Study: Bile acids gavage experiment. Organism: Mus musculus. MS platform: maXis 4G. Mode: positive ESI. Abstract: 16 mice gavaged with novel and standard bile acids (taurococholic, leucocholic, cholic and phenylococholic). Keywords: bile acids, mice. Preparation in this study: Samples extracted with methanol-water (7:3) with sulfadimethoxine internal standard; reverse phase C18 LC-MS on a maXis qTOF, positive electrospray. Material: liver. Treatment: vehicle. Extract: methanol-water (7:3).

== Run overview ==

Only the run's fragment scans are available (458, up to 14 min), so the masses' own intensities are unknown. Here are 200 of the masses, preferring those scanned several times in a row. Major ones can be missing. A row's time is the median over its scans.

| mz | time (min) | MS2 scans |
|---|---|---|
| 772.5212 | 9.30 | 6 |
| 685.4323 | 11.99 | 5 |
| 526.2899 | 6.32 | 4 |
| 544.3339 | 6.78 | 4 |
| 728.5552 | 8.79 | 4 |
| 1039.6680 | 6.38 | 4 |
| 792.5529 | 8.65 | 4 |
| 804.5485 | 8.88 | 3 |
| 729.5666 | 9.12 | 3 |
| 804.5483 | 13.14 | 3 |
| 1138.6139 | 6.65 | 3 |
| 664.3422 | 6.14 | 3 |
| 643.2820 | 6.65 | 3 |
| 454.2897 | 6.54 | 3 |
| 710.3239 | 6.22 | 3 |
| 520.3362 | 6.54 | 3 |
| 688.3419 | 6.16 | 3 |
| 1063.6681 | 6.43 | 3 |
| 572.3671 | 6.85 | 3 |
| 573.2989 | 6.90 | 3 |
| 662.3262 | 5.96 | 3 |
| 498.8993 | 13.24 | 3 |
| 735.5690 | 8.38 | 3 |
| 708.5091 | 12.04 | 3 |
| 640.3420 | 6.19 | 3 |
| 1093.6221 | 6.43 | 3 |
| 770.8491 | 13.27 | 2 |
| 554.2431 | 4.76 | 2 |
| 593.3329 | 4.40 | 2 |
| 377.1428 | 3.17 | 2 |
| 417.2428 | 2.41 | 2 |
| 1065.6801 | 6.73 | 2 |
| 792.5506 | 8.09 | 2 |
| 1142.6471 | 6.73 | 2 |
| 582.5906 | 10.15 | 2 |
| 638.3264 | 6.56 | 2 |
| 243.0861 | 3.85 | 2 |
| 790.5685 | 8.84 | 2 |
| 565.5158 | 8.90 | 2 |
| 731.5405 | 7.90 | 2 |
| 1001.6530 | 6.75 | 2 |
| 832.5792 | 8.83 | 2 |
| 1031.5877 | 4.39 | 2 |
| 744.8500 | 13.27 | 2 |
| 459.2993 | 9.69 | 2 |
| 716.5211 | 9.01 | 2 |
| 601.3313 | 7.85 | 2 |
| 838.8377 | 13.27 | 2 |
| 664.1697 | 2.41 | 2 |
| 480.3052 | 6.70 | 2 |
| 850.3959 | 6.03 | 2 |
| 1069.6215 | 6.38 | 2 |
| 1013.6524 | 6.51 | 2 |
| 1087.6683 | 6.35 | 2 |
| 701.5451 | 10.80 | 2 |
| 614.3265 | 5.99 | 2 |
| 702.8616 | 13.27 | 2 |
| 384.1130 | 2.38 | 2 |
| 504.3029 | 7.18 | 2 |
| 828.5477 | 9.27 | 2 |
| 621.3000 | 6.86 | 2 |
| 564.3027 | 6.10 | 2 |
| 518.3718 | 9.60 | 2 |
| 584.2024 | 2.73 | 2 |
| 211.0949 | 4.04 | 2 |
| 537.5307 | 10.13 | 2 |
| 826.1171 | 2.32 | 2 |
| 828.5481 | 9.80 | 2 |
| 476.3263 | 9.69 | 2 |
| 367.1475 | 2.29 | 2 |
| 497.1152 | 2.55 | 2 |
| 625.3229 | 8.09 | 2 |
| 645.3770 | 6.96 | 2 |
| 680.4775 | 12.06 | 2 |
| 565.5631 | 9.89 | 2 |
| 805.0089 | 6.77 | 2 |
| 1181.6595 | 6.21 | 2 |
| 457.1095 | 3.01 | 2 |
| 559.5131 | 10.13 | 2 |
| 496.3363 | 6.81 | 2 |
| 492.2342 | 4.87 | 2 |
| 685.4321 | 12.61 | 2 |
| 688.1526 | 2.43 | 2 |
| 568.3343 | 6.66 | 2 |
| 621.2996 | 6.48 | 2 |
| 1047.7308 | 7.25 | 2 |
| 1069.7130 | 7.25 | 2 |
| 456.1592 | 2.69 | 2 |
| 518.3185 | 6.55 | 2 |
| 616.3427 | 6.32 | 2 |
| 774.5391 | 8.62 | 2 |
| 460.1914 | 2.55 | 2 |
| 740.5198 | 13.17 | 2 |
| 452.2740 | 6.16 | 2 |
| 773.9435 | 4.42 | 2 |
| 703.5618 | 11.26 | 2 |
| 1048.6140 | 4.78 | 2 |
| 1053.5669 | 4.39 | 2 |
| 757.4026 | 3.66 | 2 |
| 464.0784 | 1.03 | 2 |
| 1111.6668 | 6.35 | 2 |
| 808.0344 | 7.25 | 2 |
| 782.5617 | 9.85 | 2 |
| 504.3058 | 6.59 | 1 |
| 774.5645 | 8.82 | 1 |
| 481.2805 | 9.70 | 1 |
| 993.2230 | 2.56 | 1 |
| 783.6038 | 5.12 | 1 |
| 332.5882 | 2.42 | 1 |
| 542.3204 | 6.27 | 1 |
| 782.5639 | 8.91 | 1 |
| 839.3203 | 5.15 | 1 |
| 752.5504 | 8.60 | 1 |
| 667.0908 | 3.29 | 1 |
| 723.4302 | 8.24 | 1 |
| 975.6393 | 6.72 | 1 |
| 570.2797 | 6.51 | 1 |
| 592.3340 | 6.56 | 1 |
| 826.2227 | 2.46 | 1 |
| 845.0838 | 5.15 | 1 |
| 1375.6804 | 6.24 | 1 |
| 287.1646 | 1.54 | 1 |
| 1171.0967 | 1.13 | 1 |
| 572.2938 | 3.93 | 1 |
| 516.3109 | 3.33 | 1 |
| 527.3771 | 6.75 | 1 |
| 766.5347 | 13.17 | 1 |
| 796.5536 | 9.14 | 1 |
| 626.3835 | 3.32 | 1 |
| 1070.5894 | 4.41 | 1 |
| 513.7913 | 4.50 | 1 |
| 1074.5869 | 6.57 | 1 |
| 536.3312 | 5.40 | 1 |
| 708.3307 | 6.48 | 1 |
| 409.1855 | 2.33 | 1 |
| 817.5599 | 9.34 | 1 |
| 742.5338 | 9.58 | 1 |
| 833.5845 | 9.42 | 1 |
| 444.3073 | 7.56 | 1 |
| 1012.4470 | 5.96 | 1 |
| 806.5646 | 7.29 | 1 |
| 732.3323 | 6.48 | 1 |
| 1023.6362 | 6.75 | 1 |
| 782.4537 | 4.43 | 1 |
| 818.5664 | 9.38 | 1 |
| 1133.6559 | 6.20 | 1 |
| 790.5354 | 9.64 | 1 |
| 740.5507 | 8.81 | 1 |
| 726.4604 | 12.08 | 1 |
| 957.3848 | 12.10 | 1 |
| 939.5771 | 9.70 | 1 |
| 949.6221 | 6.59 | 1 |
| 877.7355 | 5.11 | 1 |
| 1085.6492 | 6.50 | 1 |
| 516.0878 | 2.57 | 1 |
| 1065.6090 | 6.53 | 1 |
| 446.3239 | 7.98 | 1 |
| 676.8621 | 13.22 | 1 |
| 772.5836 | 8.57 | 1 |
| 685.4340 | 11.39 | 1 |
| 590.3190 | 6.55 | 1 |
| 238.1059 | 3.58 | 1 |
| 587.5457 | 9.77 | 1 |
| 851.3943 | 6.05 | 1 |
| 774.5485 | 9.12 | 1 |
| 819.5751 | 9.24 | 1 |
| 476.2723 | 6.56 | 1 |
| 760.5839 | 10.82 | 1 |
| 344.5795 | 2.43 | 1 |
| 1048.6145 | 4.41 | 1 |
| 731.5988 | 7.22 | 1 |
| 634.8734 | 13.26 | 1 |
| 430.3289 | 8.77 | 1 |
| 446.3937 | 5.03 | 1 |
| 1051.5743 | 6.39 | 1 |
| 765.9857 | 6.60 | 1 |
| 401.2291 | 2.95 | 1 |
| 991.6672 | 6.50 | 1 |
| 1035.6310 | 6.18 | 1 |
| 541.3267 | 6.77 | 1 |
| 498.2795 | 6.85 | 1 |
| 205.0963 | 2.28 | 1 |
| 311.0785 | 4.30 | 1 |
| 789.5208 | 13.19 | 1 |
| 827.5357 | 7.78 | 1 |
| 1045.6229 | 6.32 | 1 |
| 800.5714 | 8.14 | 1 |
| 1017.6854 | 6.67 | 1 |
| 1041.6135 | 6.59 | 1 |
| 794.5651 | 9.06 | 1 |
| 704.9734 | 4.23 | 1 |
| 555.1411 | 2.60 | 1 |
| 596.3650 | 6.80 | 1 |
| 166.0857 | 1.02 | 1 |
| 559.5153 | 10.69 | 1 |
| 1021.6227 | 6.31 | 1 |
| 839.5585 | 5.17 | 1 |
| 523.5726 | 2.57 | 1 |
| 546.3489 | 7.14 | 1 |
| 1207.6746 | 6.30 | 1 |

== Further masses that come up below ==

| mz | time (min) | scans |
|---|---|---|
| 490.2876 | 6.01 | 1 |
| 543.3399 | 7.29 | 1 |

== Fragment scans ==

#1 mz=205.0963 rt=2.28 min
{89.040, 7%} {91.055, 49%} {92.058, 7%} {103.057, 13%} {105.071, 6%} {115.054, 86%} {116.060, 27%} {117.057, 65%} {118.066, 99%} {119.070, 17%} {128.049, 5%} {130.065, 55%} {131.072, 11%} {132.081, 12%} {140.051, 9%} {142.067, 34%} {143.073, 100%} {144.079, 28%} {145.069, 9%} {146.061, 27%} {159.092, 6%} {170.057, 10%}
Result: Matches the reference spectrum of Tryptophan. Formula C11H12N2O2, ion [M+H]+, structure NC(Cc1c[nH]c2ccccc12)C(=O)O.
Peak assignments:
159.092: C10H11N2+ tryptophan immonium
146.061: C9H8NO+ (loss of C2H5NO)
143.073: C10H9N+•
132.081: C9H10N+ from *Cc1c[nH]c2ccccc12
130.065: C9H8N+ indolylmethyl (quinolinium)
128.049: C9H6N+ (loss of C2H7NO2)
118.066: C8H8N+ from *c1c[nH]c2ccccc12
117.057: C8H7N+•
115.054: C9H7+ (loss of C2H6N2O2)
105.071: C8H9+ (loss of C3H4N2O2)
91.055: C7H7+ (loss of C4H6N2O2)
89.040: C7H5+ (loss of C4H8N2O2)

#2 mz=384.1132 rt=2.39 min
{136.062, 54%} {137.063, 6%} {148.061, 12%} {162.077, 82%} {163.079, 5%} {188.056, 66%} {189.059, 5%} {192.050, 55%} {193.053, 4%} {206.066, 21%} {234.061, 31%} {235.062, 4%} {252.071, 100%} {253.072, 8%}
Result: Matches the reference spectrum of S-N6-succinyladenosine. Formula C14H17N5O8, ion [M+H]+, structure O=C(O)CC(Nc1ncnc2c1ncn2C1OC(CO)C(O)C1O)C(=O)O.
Peak assignments:
252.071: C8H14NO8+ (loss of C6H4N4)
234.061: C8H12NO7+ (loss of C6H6N4O)
206.066: C7H12NO6+ (loss of C7H6N4O2)
192.050: C6H10NO6+ (loss of C8H8N4O2)
188.056: C7H10NO5+ (loss of C7H8N4O3)
148.061: C5H10NO4+
136.062: C5H6N5+ protonated adenine

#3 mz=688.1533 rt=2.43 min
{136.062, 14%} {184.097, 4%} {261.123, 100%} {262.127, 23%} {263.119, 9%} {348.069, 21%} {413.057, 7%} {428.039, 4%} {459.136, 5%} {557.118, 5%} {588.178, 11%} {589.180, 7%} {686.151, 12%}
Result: [M+H]+ of C21H35N7O13P2S: 3'-Dephosphocoenzyme A, CC(C)(COP(=O)(O)OP(=O)(O)OCC1OC(n2cnc3c(N)ncnc32)C(O)C1O)C(O)C(=O)NCCC(=O)NCCS. Estimated probability 0.96.
Peak assignments:
589.180: C18H35N6O12P2+ (loss of C3HNOS)
136.062: C5H6N5+ protonated adenine
Candidates for C21H35N7O13P2S [M+H]+, with the chance of each:
3'-Dephosphocoenzyme A, CC(C)(COP(=O)(O)OP(=O)(O)OCC1OC(n2cnc3c(N)ncnc32)C(O)C1O)C(O)C(=O)NCCC(=O)NCCS 96%
not listed 4%

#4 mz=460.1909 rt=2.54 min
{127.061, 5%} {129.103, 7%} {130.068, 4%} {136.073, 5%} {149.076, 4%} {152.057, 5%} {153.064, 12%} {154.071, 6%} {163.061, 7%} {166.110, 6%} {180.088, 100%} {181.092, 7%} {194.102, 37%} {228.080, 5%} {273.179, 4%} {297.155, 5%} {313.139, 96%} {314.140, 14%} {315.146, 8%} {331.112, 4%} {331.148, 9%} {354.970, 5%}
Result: [M+H]+ of C20H25N7O6: 5-methyltetrahydrofolic acid, CN1c2c(nc(N)[nH]c2=O)NCC1CNc1ccc(C(=O)NC(CCC(=O)O)C(=O)O)cc1. Estimated probability 0.92. Class: Pteridines and derivatives.
Peak assignments:
313.139: C14H21N2O6+ (loss of C6H5N5)
154.071: C4H12NO5+
152.057: C5H6N5O+
136.073: C3H10N3O3+
129.103: C6H13N2O+
127.061: C4H7N4O+
Candidates for C20H25N7O6 [M+H]+, with the chance of each:
5-methyltetrahydrofolic acid, CN1c2c(nc(N)[nH]c2=O)NCC1CNc1ccc(C(=O)NC(CCC(=O)O)C(=O)O)cc1 92%
not listed 8%

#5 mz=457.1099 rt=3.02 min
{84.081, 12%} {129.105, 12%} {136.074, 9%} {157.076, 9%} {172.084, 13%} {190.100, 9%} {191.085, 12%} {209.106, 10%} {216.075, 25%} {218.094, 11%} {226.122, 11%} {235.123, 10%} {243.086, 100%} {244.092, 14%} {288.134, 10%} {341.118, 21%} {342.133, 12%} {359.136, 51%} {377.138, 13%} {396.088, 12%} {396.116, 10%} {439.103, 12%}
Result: [M+H]+ of C17H21N4O9P, probably flavin mononucleotide, Cc1cc2nc3c(O)nc(=O)nc-3n(CC(O)C(O)C(O)COP(=O)(O)O)c2cc1C. Estimated probability 0.75. Class: Pteridines and derivatives.
Peak assignments:
439.103: C17H20N4O8P+ (loss of H2O)
359.136: C17H19N4O5+ from *CC(O)C(O)C(O)Cn1c2nc(=O)nc(O)c-2nc2cc(C)c(C)cc21
288.134: C15H18N3O3+ (loss of C2H4NO6P)
235.123: C16H15N2+
216.075: C4H15N3O5P+
191.085: C15H11+
157.076: C10H9N2+
84.081: C5H10N+
Candidates for C17H21N4O9P [M+H]+, with the chance of each:
flavin mononucleotide, Cc1cc2nc3c(O)nc(=O)nc-3n(CC(O)C(O)C(O)COP(=O)(O)O)c2cc1C 75%
Cc1cc2nc3c(=O)[nH]c(=O)nc-3n(CC(O)C(OP(=O)(O)O)C(O)CO)c2cc1C 8%
Cc1cc2nc3c(=O)[nH]c(=O)nc-3n(CC(O)C(O)C(CO)OP(=O)(O)O)c2cc1C 5%
Cc1ccc2c(nc3c(=O)[nH]c(=O)nc-3n2CC(O)C(O)C(O)COP(=O)(O)O)c1C 5%
not listed 7%

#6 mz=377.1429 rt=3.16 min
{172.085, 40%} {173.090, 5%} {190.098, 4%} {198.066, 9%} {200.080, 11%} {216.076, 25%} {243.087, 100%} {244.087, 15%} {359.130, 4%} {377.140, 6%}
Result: Formula C17H20N4O6, ion [M+H]+. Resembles Riboflavin (Cc1cc2nc3c(=O)[nH]c(=O)nc-3n(CC(O)C(O)C(O)CO)c2cc1C) but not peak for peak; possibly an isomer.
Peak assignments:
244.087: C16H10N3+
216.076: C8H12N2O5+•
200.080: C8H12N2O4+•
198.066: C11H8N3O+ (loss of C6H13NO5)
190.098: C10H12N3O+ (loss of C7H9NO5)

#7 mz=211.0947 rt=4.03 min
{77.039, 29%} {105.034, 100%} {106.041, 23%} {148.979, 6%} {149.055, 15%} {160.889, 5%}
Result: [M+H]+ of C11H14O4, probably 2-(2-Hydroxyethoxy)ethyl benzoate, O=C(OCCOCCO)c1ccccc1. Estimated probability 0.73.
Peak assignments:
105.034: C7H5O+ benzoyl
77.039: C6H5+ phenyl
Candidates for C11H14O4 [M+H]+, with the chance of each:
2-(2-Hydroxyethoxy)ethyl benzoate, O=C(OCCOCCO)c1ccccc1 73%
not listed 27%

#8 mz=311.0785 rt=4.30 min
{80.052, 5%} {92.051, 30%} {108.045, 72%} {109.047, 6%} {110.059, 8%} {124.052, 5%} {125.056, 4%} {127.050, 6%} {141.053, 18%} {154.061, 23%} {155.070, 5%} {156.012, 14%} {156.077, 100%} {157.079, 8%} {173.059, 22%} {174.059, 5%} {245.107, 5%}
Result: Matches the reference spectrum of Sulfadimethoxine. Formula C12H14N4O4S, ion [M+H]+, structure COc1cc(NS(=O)(=O)c2ccc(N)cc2)nc(OC)n1. Ambiguous: Sulfadoxine (COc1ncnc(NS(=O)(=O)c2ccc(N)cc2)c1OC) fits too.
Peak assignments:
173.059: C9H7N3O+•
156.077: C6H10N3O2+ (loss of C6H5NO2S)
156.012: C6H6NO2S+ (loss of C6H9N3O2)
155.070: C8H11O3+ (loss of C4H4N4OS)
154.061: C6H8N3O2+ (loss of C6H7NO2S)
141.053: C5H7N3O2+•
127.050: C5H7N2O2+ (loss of C7H8N2O2S)
125.056: C2H9N2O4+ (loss of C10H6N2S)
108.045: C6H6NO+
92.051: C6H6N+

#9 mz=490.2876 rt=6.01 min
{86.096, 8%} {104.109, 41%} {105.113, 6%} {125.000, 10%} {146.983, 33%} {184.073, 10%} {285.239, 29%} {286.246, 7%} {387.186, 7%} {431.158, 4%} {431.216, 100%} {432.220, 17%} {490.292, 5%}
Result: Tentatively the lipid LPC 14:0 (C22H46NO7P, [M+Na]+). Estimated probability 0.68.
Peak assignments:
490.292: precursor
431.216: C19H37NaO7P+ (loss of C3H9N)
146.983: C2H5NaO4P+
86.096: C5H12N+

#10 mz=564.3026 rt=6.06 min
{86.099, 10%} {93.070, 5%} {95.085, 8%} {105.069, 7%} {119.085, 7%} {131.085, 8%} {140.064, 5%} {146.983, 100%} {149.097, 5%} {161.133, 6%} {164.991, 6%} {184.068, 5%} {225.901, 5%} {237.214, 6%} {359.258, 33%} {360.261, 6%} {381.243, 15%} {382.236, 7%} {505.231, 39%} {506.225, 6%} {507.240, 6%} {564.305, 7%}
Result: Likely the lipid LPC 20:5 (C28H48NO7P, [M+Na]+). Estimated probability 0.78.
Peak assignments:
564.305: precursor
505.231: C25H39NaO7P+ (loss of C3H9N)
161.133: C12H17+
149.097: C10H13O+
146.983: C2H5NaO4P+
131.085: C10H11+
119.085: C9H11+
95.085: C7H11+
93.070: C7H9+

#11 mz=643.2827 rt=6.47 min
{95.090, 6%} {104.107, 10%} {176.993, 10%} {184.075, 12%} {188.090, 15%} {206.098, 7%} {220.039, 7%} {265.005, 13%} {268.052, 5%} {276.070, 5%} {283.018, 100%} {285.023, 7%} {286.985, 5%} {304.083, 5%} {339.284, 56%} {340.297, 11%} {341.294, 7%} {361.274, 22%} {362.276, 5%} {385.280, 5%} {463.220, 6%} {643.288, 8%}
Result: Tentatively the lipid LPI 20:4 (C29H49O12P, [M+Na]+). This scan alone may not settle the call. Estimated probability 0.70.
Peak assignments:
643.288: precursor
283.018: C6H13NaO9P+
176.993: C3H7NaO5P+

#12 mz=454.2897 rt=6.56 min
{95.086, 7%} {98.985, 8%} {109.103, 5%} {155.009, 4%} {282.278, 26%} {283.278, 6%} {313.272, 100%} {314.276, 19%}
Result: lysophosphatidylethanolamine; LPE 16:0; C21H44NO7P; [M+H]+. Branching and the place of the chain on the backbone are not determined.
Peak assignments:
98.985: H4O4P+
95.086: C7H11+

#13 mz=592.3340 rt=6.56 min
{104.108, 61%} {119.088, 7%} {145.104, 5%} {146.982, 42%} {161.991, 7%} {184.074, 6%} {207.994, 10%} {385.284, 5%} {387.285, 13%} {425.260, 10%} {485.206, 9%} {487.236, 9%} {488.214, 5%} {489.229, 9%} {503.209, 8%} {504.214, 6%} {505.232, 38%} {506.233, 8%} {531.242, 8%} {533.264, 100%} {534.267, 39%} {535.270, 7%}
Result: Tentatively the lipid LPC 22:5 (C30H52NO7P, [M+Na]+). Estimated probability 0.51.
Peak assignments:
533.264: C27H43NaO7P+ (loss of C3H9N)
505.232: C25H39NaO7P+ (loss of C5H13N)
146.982: C2H5NaO4P+
104.108: C5H14NO+

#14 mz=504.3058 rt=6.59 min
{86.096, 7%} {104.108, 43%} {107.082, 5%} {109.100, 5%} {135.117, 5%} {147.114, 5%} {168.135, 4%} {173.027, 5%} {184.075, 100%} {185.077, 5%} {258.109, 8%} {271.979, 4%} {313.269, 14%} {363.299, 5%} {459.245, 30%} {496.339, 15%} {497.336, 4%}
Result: lysophosphatidylcholine; LPC 17:3; C25H46NO7P; [M+H]+.
Peak assignments:
258.109: C8H21NO6P+
135.117: C10H15+
104.108: C5H14NO+
86.096: C5H12N+

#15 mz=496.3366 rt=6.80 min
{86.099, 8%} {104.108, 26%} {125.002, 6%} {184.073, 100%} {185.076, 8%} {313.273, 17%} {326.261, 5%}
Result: Lipid: LPC 16:0 (C24H50NO7P, [M+H]+).
Peak assignments:
313.273: C19H37O3+ (loss of C5H14NO4P)
104.108: C5H14NO+

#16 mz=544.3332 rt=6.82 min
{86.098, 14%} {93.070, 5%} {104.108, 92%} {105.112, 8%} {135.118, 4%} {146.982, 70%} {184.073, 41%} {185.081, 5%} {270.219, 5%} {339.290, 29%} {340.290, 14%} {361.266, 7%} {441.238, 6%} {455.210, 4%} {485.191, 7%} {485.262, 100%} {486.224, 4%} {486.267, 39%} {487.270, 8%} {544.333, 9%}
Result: Level 3: C26H52NO7P | [M+Na]+ | LPC 18:1 or isomer. The chain is known only by its carbons and double bonds.
Peak assignments:
544.333: precursor
485.262: C23H43NaO7P+ (loss of C3H9N)
441.238: C21H39NaO6P+ (loss of C5H13NO)
339.290: C21H39O3+
146.982: C2H5NaO4P+
104.108: C5H14NO+

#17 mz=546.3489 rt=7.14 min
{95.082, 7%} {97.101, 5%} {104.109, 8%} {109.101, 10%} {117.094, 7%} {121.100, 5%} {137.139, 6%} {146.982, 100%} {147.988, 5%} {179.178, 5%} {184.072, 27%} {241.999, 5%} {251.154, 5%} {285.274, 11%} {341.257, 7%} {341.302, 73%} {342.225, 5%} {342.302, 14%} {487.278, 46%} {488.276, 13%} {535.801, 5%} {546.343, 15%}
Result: Likely the lipid LPC 18:0 (C26H54NO7P, [M+Na]+). Estimated probability 0.75.
Peak assignments:
488.276: C22H44NNaO7P+ (loss of C4H10)
487.278: C23H45NaO7P+ (loss of C3H9N)
342.302: C20H40NO3+
146.982: C2H5NaO4P+
109.101: C8H13+
97.101: C7H13+

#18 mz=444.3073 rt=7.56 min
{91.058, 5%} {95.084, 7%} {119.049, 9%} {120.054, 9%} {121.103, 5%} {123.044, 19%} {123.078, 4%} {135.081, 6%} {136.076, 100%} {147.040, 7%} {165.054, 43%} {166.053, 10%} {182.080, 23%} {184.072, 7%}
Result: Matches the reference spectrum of FA 18:2 amide of tyrosine: C27H41NO4, ion [M+H]+.
Peak assignments:
165.054: C9H9O3+
136.076: C8H10NO+
123.044: C7H7O2+
119.049: C8H7O+

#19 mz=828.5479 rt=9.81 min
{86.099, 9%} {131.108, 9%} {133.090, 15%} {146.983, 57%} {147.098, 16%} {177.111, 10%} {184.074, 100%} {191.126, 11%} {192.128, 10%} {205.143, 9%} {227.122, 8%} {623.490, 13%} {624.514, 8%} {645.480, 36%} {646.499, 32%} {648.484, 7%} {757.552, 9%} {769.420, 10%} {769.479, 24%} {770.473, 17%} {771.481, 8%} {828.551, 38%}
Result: Likely the lipid PC 40:9 (C48H78NO8P, [M+H]+). Estimated probability 0.76.
Peak assignments:
828.551: precursor
770.473: C44H69NO8P+ (loss of C4H10)
769.479: C45H70O8P+ (loss of C3H9N)
757.552: C46H78O6P+ (loss of C2HNO2)
205.143: C10H21O4+

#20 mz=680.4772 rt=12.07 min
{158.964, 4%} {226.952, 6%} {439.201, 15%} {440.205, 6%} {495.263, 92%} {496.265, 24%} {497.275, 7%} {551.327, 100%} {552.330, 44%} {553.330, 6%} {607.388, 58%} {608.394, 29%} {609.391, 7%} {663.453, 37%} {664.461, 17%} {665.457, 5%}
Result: [M+NH4]+ of C42H63O4P, probably Tris(2,4-di-tert-butylphenyl)phosphate, CC(C)(C)c1ccc(OP(=O)(Oc2ccc(C(C)(C)C)cc2C(C)(C)C)Oc2ccc(C(C)(C)C)cc2C(C)(C)C)c(C(C)(C)C)c1.

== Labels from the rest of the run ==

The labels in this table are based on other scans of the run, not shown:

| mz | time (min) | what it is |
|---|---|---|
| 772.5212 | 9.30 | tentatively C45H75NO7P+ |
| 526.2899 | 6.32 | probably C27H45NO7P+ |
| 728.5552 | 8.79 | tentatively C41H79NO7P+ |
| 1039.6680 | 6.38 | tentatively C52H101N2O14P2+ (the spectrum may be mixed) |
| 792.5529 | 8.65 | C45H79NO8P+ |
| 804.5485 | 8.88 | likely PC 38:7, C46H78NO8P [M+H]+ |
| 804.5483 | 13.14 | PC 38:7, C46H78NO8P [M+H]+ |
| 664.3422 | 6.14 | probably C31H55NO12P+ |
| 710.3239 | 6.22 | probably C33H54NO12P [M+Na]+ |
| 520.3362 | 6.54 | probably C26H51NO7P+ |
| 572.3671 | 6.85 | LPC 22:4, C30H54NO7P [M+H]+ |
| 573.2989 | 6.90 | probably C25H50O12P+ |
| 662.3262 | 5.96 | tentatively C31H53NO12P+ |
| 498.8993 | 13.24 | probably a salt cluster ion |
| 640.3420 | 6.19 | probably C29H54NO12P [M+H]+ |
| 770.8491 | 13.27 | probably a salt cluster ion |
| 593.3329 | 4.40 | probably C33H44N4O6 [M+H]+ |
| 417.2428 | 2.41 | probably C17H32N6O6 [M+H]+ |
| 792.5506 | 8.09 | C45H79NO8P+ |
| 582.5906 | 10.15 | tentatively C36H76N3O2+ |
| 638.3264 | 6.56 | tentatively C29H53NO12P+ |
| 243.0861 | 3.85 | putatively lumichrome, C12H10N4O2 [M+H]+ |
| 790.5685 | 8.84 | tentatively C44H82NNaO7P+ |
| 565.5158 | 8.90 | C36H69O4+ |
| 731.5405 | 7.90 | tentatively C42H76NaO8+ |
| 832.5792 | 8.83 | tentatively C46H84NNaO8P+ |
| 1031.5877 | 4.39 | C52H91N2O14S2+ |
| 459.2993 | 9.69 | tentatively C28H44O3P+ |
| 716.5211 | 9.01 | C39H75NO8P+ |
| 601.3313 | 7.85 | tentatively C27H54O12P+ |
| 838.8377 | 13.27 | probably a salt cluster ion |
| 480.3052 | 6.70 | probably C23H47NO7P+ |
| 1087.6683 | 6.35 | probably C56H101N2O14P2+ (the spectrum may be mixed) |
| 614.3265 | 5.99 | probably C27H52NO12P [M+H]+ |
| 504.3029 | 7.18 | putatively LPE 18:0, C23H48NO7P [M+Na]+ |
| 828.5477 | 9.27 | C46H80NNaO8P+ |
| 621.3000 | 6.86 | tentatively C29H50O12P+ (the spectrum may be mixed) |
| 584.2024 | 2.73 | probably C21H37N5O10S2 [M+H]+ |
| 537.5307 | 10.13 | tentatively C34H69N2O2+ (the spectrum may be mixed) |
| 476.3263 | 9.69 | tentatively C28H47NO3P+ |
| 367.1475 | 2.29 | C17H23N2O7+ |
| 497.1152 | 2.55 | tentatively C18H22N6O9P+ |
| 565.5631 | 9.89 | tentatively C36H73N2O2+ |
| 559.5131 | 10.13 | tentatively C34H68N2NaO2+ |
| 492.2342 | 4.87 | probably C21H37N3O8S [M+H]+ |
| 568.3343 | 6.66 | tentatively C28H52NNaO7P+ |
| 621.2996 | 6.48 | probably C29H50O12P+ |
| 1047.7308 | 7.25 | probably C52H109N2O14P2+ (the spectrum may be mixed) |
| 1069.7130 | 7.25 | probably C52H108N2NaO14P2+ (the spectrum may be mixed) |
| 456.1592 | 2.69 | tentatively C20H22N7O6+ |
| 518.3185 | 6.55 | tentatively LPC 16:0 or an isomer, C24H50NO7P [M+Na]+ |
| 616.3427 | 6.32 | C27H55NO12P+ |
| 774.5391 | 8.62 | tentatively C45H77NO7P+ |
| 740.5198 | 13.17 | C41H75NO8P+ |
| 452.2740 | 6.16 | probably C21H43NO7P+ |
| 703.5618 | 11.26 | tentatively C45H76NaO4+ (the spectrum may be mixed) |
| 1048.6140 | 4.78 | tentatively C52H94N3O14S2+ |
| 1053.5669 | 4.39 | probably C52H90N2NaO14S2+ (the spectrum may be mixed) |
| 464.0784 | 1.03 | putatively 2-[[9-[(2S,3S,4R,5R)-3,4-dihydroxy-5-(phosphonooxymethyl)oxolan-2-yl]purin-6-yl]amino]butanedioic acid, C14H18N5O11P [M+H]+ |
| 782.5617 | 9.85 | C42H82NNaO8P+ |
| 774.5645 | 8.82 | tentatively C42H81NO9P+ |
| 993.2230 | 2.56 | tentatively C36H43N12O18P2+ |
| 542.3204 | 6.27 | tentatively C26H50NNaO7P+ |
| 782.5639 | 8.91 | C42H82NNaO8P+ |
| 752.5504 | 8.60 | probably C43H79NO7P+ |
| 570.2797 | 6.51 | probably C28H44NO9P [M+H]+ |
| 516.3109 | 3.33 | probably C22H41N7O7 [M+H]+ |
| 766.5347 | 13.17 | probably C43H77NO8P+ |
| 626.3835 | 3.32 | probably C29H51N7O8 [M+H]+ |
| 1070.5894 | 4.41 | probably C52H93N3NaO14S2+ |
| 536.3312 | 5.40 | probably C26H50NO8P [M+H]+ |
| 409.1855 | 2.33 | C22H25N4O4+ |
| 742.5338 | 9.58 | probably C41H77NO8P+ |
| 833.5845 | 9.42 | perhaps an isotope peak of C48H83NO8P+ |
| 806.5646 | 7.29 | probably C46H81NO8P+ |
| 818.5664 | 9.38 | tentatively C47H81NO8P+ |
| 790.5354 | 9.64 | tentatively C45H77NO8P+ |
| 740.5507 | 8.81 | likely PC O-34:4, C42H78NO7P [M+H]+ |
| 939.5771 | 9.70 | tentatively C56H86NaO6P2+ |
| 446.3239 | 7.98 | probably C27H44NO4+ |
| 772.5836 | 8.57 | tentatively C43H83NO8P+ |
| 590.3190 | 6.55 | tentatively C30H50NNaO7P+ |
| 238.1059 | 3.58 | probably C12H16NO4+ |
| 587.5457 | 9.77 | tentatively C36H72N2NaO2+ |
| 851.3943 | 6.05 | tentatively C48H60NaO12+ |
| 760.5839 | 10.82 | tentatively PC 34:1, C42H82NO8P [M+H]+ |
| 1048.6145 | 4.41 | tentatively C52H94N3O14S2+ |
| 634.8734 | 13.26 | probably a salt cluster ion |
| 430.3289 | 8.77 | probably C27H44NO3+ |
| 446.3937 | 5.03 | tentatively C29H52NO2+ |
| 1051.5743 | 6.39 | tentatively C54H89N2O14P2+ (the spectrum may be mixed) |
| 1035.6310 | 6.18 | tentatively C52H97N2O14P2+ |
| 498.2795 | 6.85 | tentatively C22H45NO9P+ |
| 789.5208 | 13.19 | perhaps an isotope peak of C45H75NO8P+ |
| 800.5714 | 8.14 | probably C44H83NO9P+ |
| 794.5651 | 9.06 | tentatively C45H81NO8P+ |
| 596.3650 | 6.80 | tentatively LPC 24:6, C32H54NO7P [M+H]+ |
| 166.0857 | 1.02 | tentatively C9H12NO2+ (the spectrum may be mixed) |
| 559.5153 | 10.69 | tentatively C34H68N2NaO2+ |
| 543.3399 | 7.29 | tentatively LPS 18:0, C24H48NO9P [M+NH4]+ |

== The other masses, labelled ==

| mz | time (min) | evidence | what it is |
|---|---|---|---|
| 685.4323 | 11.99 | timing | probably [M+Na]+ of the molecule that gives 680.4775 (likely Tris(2,4-di-tert-butylphenyl)phosphate), usually a lab contaminant |
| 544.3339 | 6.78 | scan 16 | tentatively LPC 18:1 or an isomer, C26H52NO7P [M+Na]+ |
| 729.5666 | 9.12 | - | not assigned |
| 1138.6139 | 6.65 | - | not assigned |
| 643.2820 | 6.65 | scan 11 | tentatively LPI 20:4, C29H49O12P [M+Na]+ |
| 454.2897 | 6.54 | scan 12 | LPE 16:0, C21H44NO7P [M+H]+ |
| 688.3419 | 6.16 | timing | probably [M+H]+ of the molecule that gives 710.3239 (C33H54NO12P) |
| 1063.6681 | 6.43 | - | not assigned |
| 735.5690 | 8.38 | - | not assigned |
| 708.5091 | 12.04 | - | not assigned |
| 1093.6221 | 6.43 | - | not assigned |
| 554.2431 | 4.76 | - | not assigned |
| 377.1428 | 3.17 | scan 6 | tentatively Riboflavin or an isomer, C17H20N4O6 [M+H]+ |
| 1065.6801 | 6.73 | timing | probably [2M+Na]+ of the molecule that gives 544.3339 (tentatively LPC 18:1 or an isomer) |
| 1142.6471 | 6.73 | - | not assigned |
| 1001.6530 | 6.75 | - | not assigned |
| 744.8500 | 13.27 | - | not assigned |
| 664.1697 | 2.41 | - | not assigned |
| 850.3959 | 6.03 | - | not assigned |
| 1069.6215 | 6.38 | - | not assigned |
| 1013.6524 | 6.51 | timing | probably [2M+Na]+ of the molecule that gives 518.3185 (tentatively LPC 16:0 or an isomer) |
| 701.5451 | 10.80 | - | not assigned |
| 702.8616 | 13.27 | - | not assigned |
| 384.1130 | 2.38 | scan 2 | putatively S-N6-succinyladenosine, C14H17N5O8 [M+H]+ |
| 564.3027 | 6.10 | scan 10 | likely LPC 20:5, C28H48NO7P [M+Na]+ |
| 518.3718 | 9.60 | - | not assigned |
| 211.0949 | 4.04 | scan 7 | likely 2-(2-Hydroxyethoxy)ethyl benzoate, C11H14O4 [M+H]+, usually a lab contaminant |
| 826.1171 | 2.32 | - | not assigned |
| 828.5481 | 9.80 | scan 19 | likely PC 40:9, C48H78NO8P [M+H]+ |
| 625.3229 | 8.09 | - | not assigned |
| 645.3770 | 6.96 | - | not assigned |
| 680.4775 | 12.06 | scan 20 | likely Tris(2,4-di-tert-butylphenyl)phosphate, C42H63O4P [M+NH4]+, usually a lab contaminant |
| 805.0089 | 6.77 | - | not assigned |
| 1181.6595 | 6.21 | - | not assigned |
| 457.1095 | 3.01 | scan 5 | likely flavin mononucleotide, C17H21N4O9P [M+H]+ |
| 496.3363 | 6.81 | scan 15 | LPC 16:0, C24H50NO7P [M+H]+ |
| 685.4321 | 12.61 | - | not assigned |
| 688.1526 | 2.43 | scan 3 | 3'-Dephosphocoenzyme A, C21H35N7O13P2S [M+H]+ |
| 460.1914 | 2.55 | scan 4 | 5-methyltetrahydrofolic acid, C20H25N7O6 [M+H]+ |
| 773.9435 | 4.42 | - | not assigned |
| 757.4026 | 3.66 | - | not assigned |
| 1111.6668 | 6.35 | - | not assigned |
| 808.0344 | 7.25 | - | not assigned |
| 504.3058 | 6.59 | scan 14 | LPC 17:3, C25H46NO7P [M+H]+ |
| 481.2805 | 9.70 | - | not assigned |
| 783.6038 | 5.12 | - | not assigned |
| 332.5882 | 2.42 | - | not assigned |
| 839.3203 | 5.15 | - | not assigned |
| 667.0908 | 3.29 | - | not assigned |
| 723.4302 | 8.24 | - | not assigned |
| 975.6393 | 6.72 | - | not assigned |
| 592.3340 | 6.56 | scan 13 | tentatively LPC 22:5, C30H52NO7P [M+Na]+ |
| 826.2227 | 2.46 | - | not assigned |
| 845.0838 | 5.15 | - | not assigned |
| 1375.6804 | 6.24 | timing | probably [2M+H]+ of the molecule that gives 710.3239 (C33H54NO12P) |
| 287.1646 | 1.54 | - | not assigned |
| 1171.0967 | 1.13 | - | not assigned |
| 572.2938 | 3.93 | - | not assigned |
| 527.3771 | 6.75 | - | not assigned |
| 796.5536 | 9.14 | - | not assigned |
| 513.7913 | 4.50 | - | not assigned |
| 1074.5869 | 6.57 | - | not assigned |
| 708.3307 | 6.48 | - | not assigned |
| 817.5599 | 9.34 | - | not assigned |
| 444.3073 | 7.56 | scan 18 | putatively FA 18:2 amide of tyrosine, C27H41NO4 [M+H]+ |
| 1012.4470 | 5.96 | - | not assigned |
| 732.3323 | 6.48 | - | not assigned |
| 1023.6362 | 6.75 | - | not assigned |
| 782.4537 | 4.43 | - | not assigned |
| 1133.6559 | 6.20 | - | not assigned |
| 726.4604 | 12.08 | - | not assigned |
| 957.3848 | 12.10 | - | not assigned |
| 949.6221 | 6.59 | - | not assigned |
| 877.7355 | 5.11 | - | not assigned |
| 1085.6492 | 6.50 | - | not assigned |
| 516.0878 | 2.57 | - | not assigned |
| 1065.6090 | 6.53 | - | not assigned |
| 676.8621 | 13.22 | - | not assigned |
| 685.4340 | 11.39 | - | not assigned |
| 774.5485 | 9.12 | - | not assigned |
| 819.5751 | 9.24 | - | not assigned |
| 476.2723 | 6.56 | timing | probably [M+Na]+ of the molecule that gives 454.2897 (LPE 16:0) |
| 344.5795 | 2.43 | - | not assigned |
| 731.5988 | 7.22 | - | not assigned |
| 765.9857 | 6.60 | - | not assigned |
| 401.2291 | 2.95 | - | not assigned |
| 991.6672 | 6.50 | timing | probably [2M+H]+ of the molecule that gives 518.3185 (tentatively LPC 16:0 or an isomer) |
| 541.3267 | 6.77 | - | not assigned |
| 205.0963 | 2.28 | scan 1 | putatively Tryptophan, C11H12N2O2 [M+H]+ |
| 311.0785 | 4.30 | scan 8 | putatively Sulfadimethoxine or an isomer, C12H14N4O4S [M+H]+, often an added standard |
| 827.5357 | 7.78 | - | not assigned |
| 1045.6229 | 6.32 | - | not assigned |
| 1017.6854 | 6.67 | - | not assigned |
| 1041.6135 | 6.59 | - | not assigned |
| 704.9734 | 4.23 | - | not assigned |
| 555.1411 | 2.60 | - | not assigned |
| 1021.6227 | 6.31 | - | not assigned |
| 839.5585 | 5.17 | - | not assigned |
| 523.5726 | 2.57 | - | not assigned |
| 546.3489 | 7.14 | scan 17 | likely LPC 18:0, C26H54NO7P [M+Na]+ |
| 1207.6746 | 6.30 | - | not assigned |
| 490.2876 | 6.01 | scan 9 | tentatively LPC 14:0, C22H46NO7P [M+Na]+ |

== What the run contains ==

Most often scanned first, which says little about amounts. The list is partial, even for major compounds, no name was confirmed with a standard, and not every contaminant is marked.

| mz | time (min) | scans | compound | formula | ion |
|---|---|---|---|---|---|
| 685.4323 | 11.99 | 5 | likely Tris(2,4-di-tert-butylphenyl)phosphate, usually a lab contaminant | C42H63O4P | probably [M+Na]+ |
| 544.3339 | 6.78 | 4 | tentatively LPC 18:1 or an isomer | C26H52NO7P | [M+Na]+ |
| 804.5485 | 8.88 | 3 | likely PC 38:7 | C46H78NO8P | [M+H]+ |
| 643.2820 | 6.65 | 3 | tentatively LPI 20:4 | C29H49O12P | [M+Na]+ |
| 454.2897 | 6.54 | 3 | LPE 16:0 | C21H44NO7P | [M+H]+ |
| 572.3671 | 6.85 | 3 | LPC 22:4 | C30H54NO7P | [M+H]+ |
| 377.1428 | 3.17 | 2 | tentatively Riboflavin or an isomer | C17H20N4O6 | [M+H]+ |
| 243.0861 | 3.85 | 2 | putatively lumichrome | C12H10N4O2 | [M+H]+ |
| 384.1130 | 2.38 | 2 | putatively S-N6-succinyladenosine | C14H17N5O8 | [M+H]+ |
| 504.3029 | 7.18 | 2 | putatively LPE 18:0 | C23H48NO7P | [M+Na]+ |
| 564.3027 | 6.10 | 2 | likely LPC 20:5 | C28H48NO7P | [M+Na]+ |
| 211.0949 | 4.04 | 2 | likely 2-(2-Hydroxyethoxy)ethyl benzoate, usually a lab contaminant | C11H14O4 | [M+H]+ |
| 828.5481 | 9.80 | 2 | likely PC 40:9 | C48H78NO8P | [M+H]+ |
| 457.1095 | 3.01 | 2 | likely flavin mononucleotide | C17H21N4O9P | [M+H]+ |
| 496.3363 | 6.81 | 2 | LPC 16:0 | C24H50NO7P | [M+H]+ |
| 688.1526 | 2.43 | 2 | 3'-Dephosphocoenzyme A | C21H35N7O13P2S | [M+H]+ |
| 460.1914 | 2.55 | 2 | 5-methyltetrahydrofolic acid | C20H25N7O6 | [M+H]+ |
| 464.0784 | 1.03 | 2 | putatively 2-[[9-[(2S,3S,4R,5R)-3,4-dihydroxy-5-(phosphonooxymethyl)oxolan-2-yl]purin-6-yl]amino]butanedioic acid | C14H18N5O11P | [M+H]+ |
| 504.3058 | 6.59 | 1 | LPC 17:3 | C25H46NO7P | [M+H]+ |
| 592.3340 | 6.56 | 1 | tentatively LPC 22:5 | C30H52NO7P | [M+Na]+ |
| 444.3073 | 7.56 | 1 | putatively FA 18:2 amide of tyrosine | C27H41NO4 | [M+H]+ |
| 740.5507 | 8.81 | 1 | likely PC O-34:4 | C42H78NO7P | [M+H]+ |
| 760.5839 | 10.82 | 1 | tentatively PC 34:1 | C42H82NO8P | [M+H]+ |
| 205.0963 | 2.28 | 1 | putatively Tryptophan | C11H12N2O2 | [M+H]+ |
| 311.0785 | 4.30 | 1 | putatively Sulfadimethoxine or an isomer, often an added standard | C12H14N4O4S | [M+H]+ |
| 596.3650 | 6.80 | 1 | tentatively LPC 24:6 | C32H54NO7P | [M+H]+ |
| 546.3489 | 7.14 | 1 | likely LPC 18:0 | C26H54NO7P | [M+Na]+ |
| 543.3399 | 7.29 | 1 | tentatively LPS 18:0 | C24H48NO9P | [M+NH4]+ |
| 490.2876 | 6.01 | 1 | tentatively LPC 14:0 | C22H46NO7P | [M+Na]+ |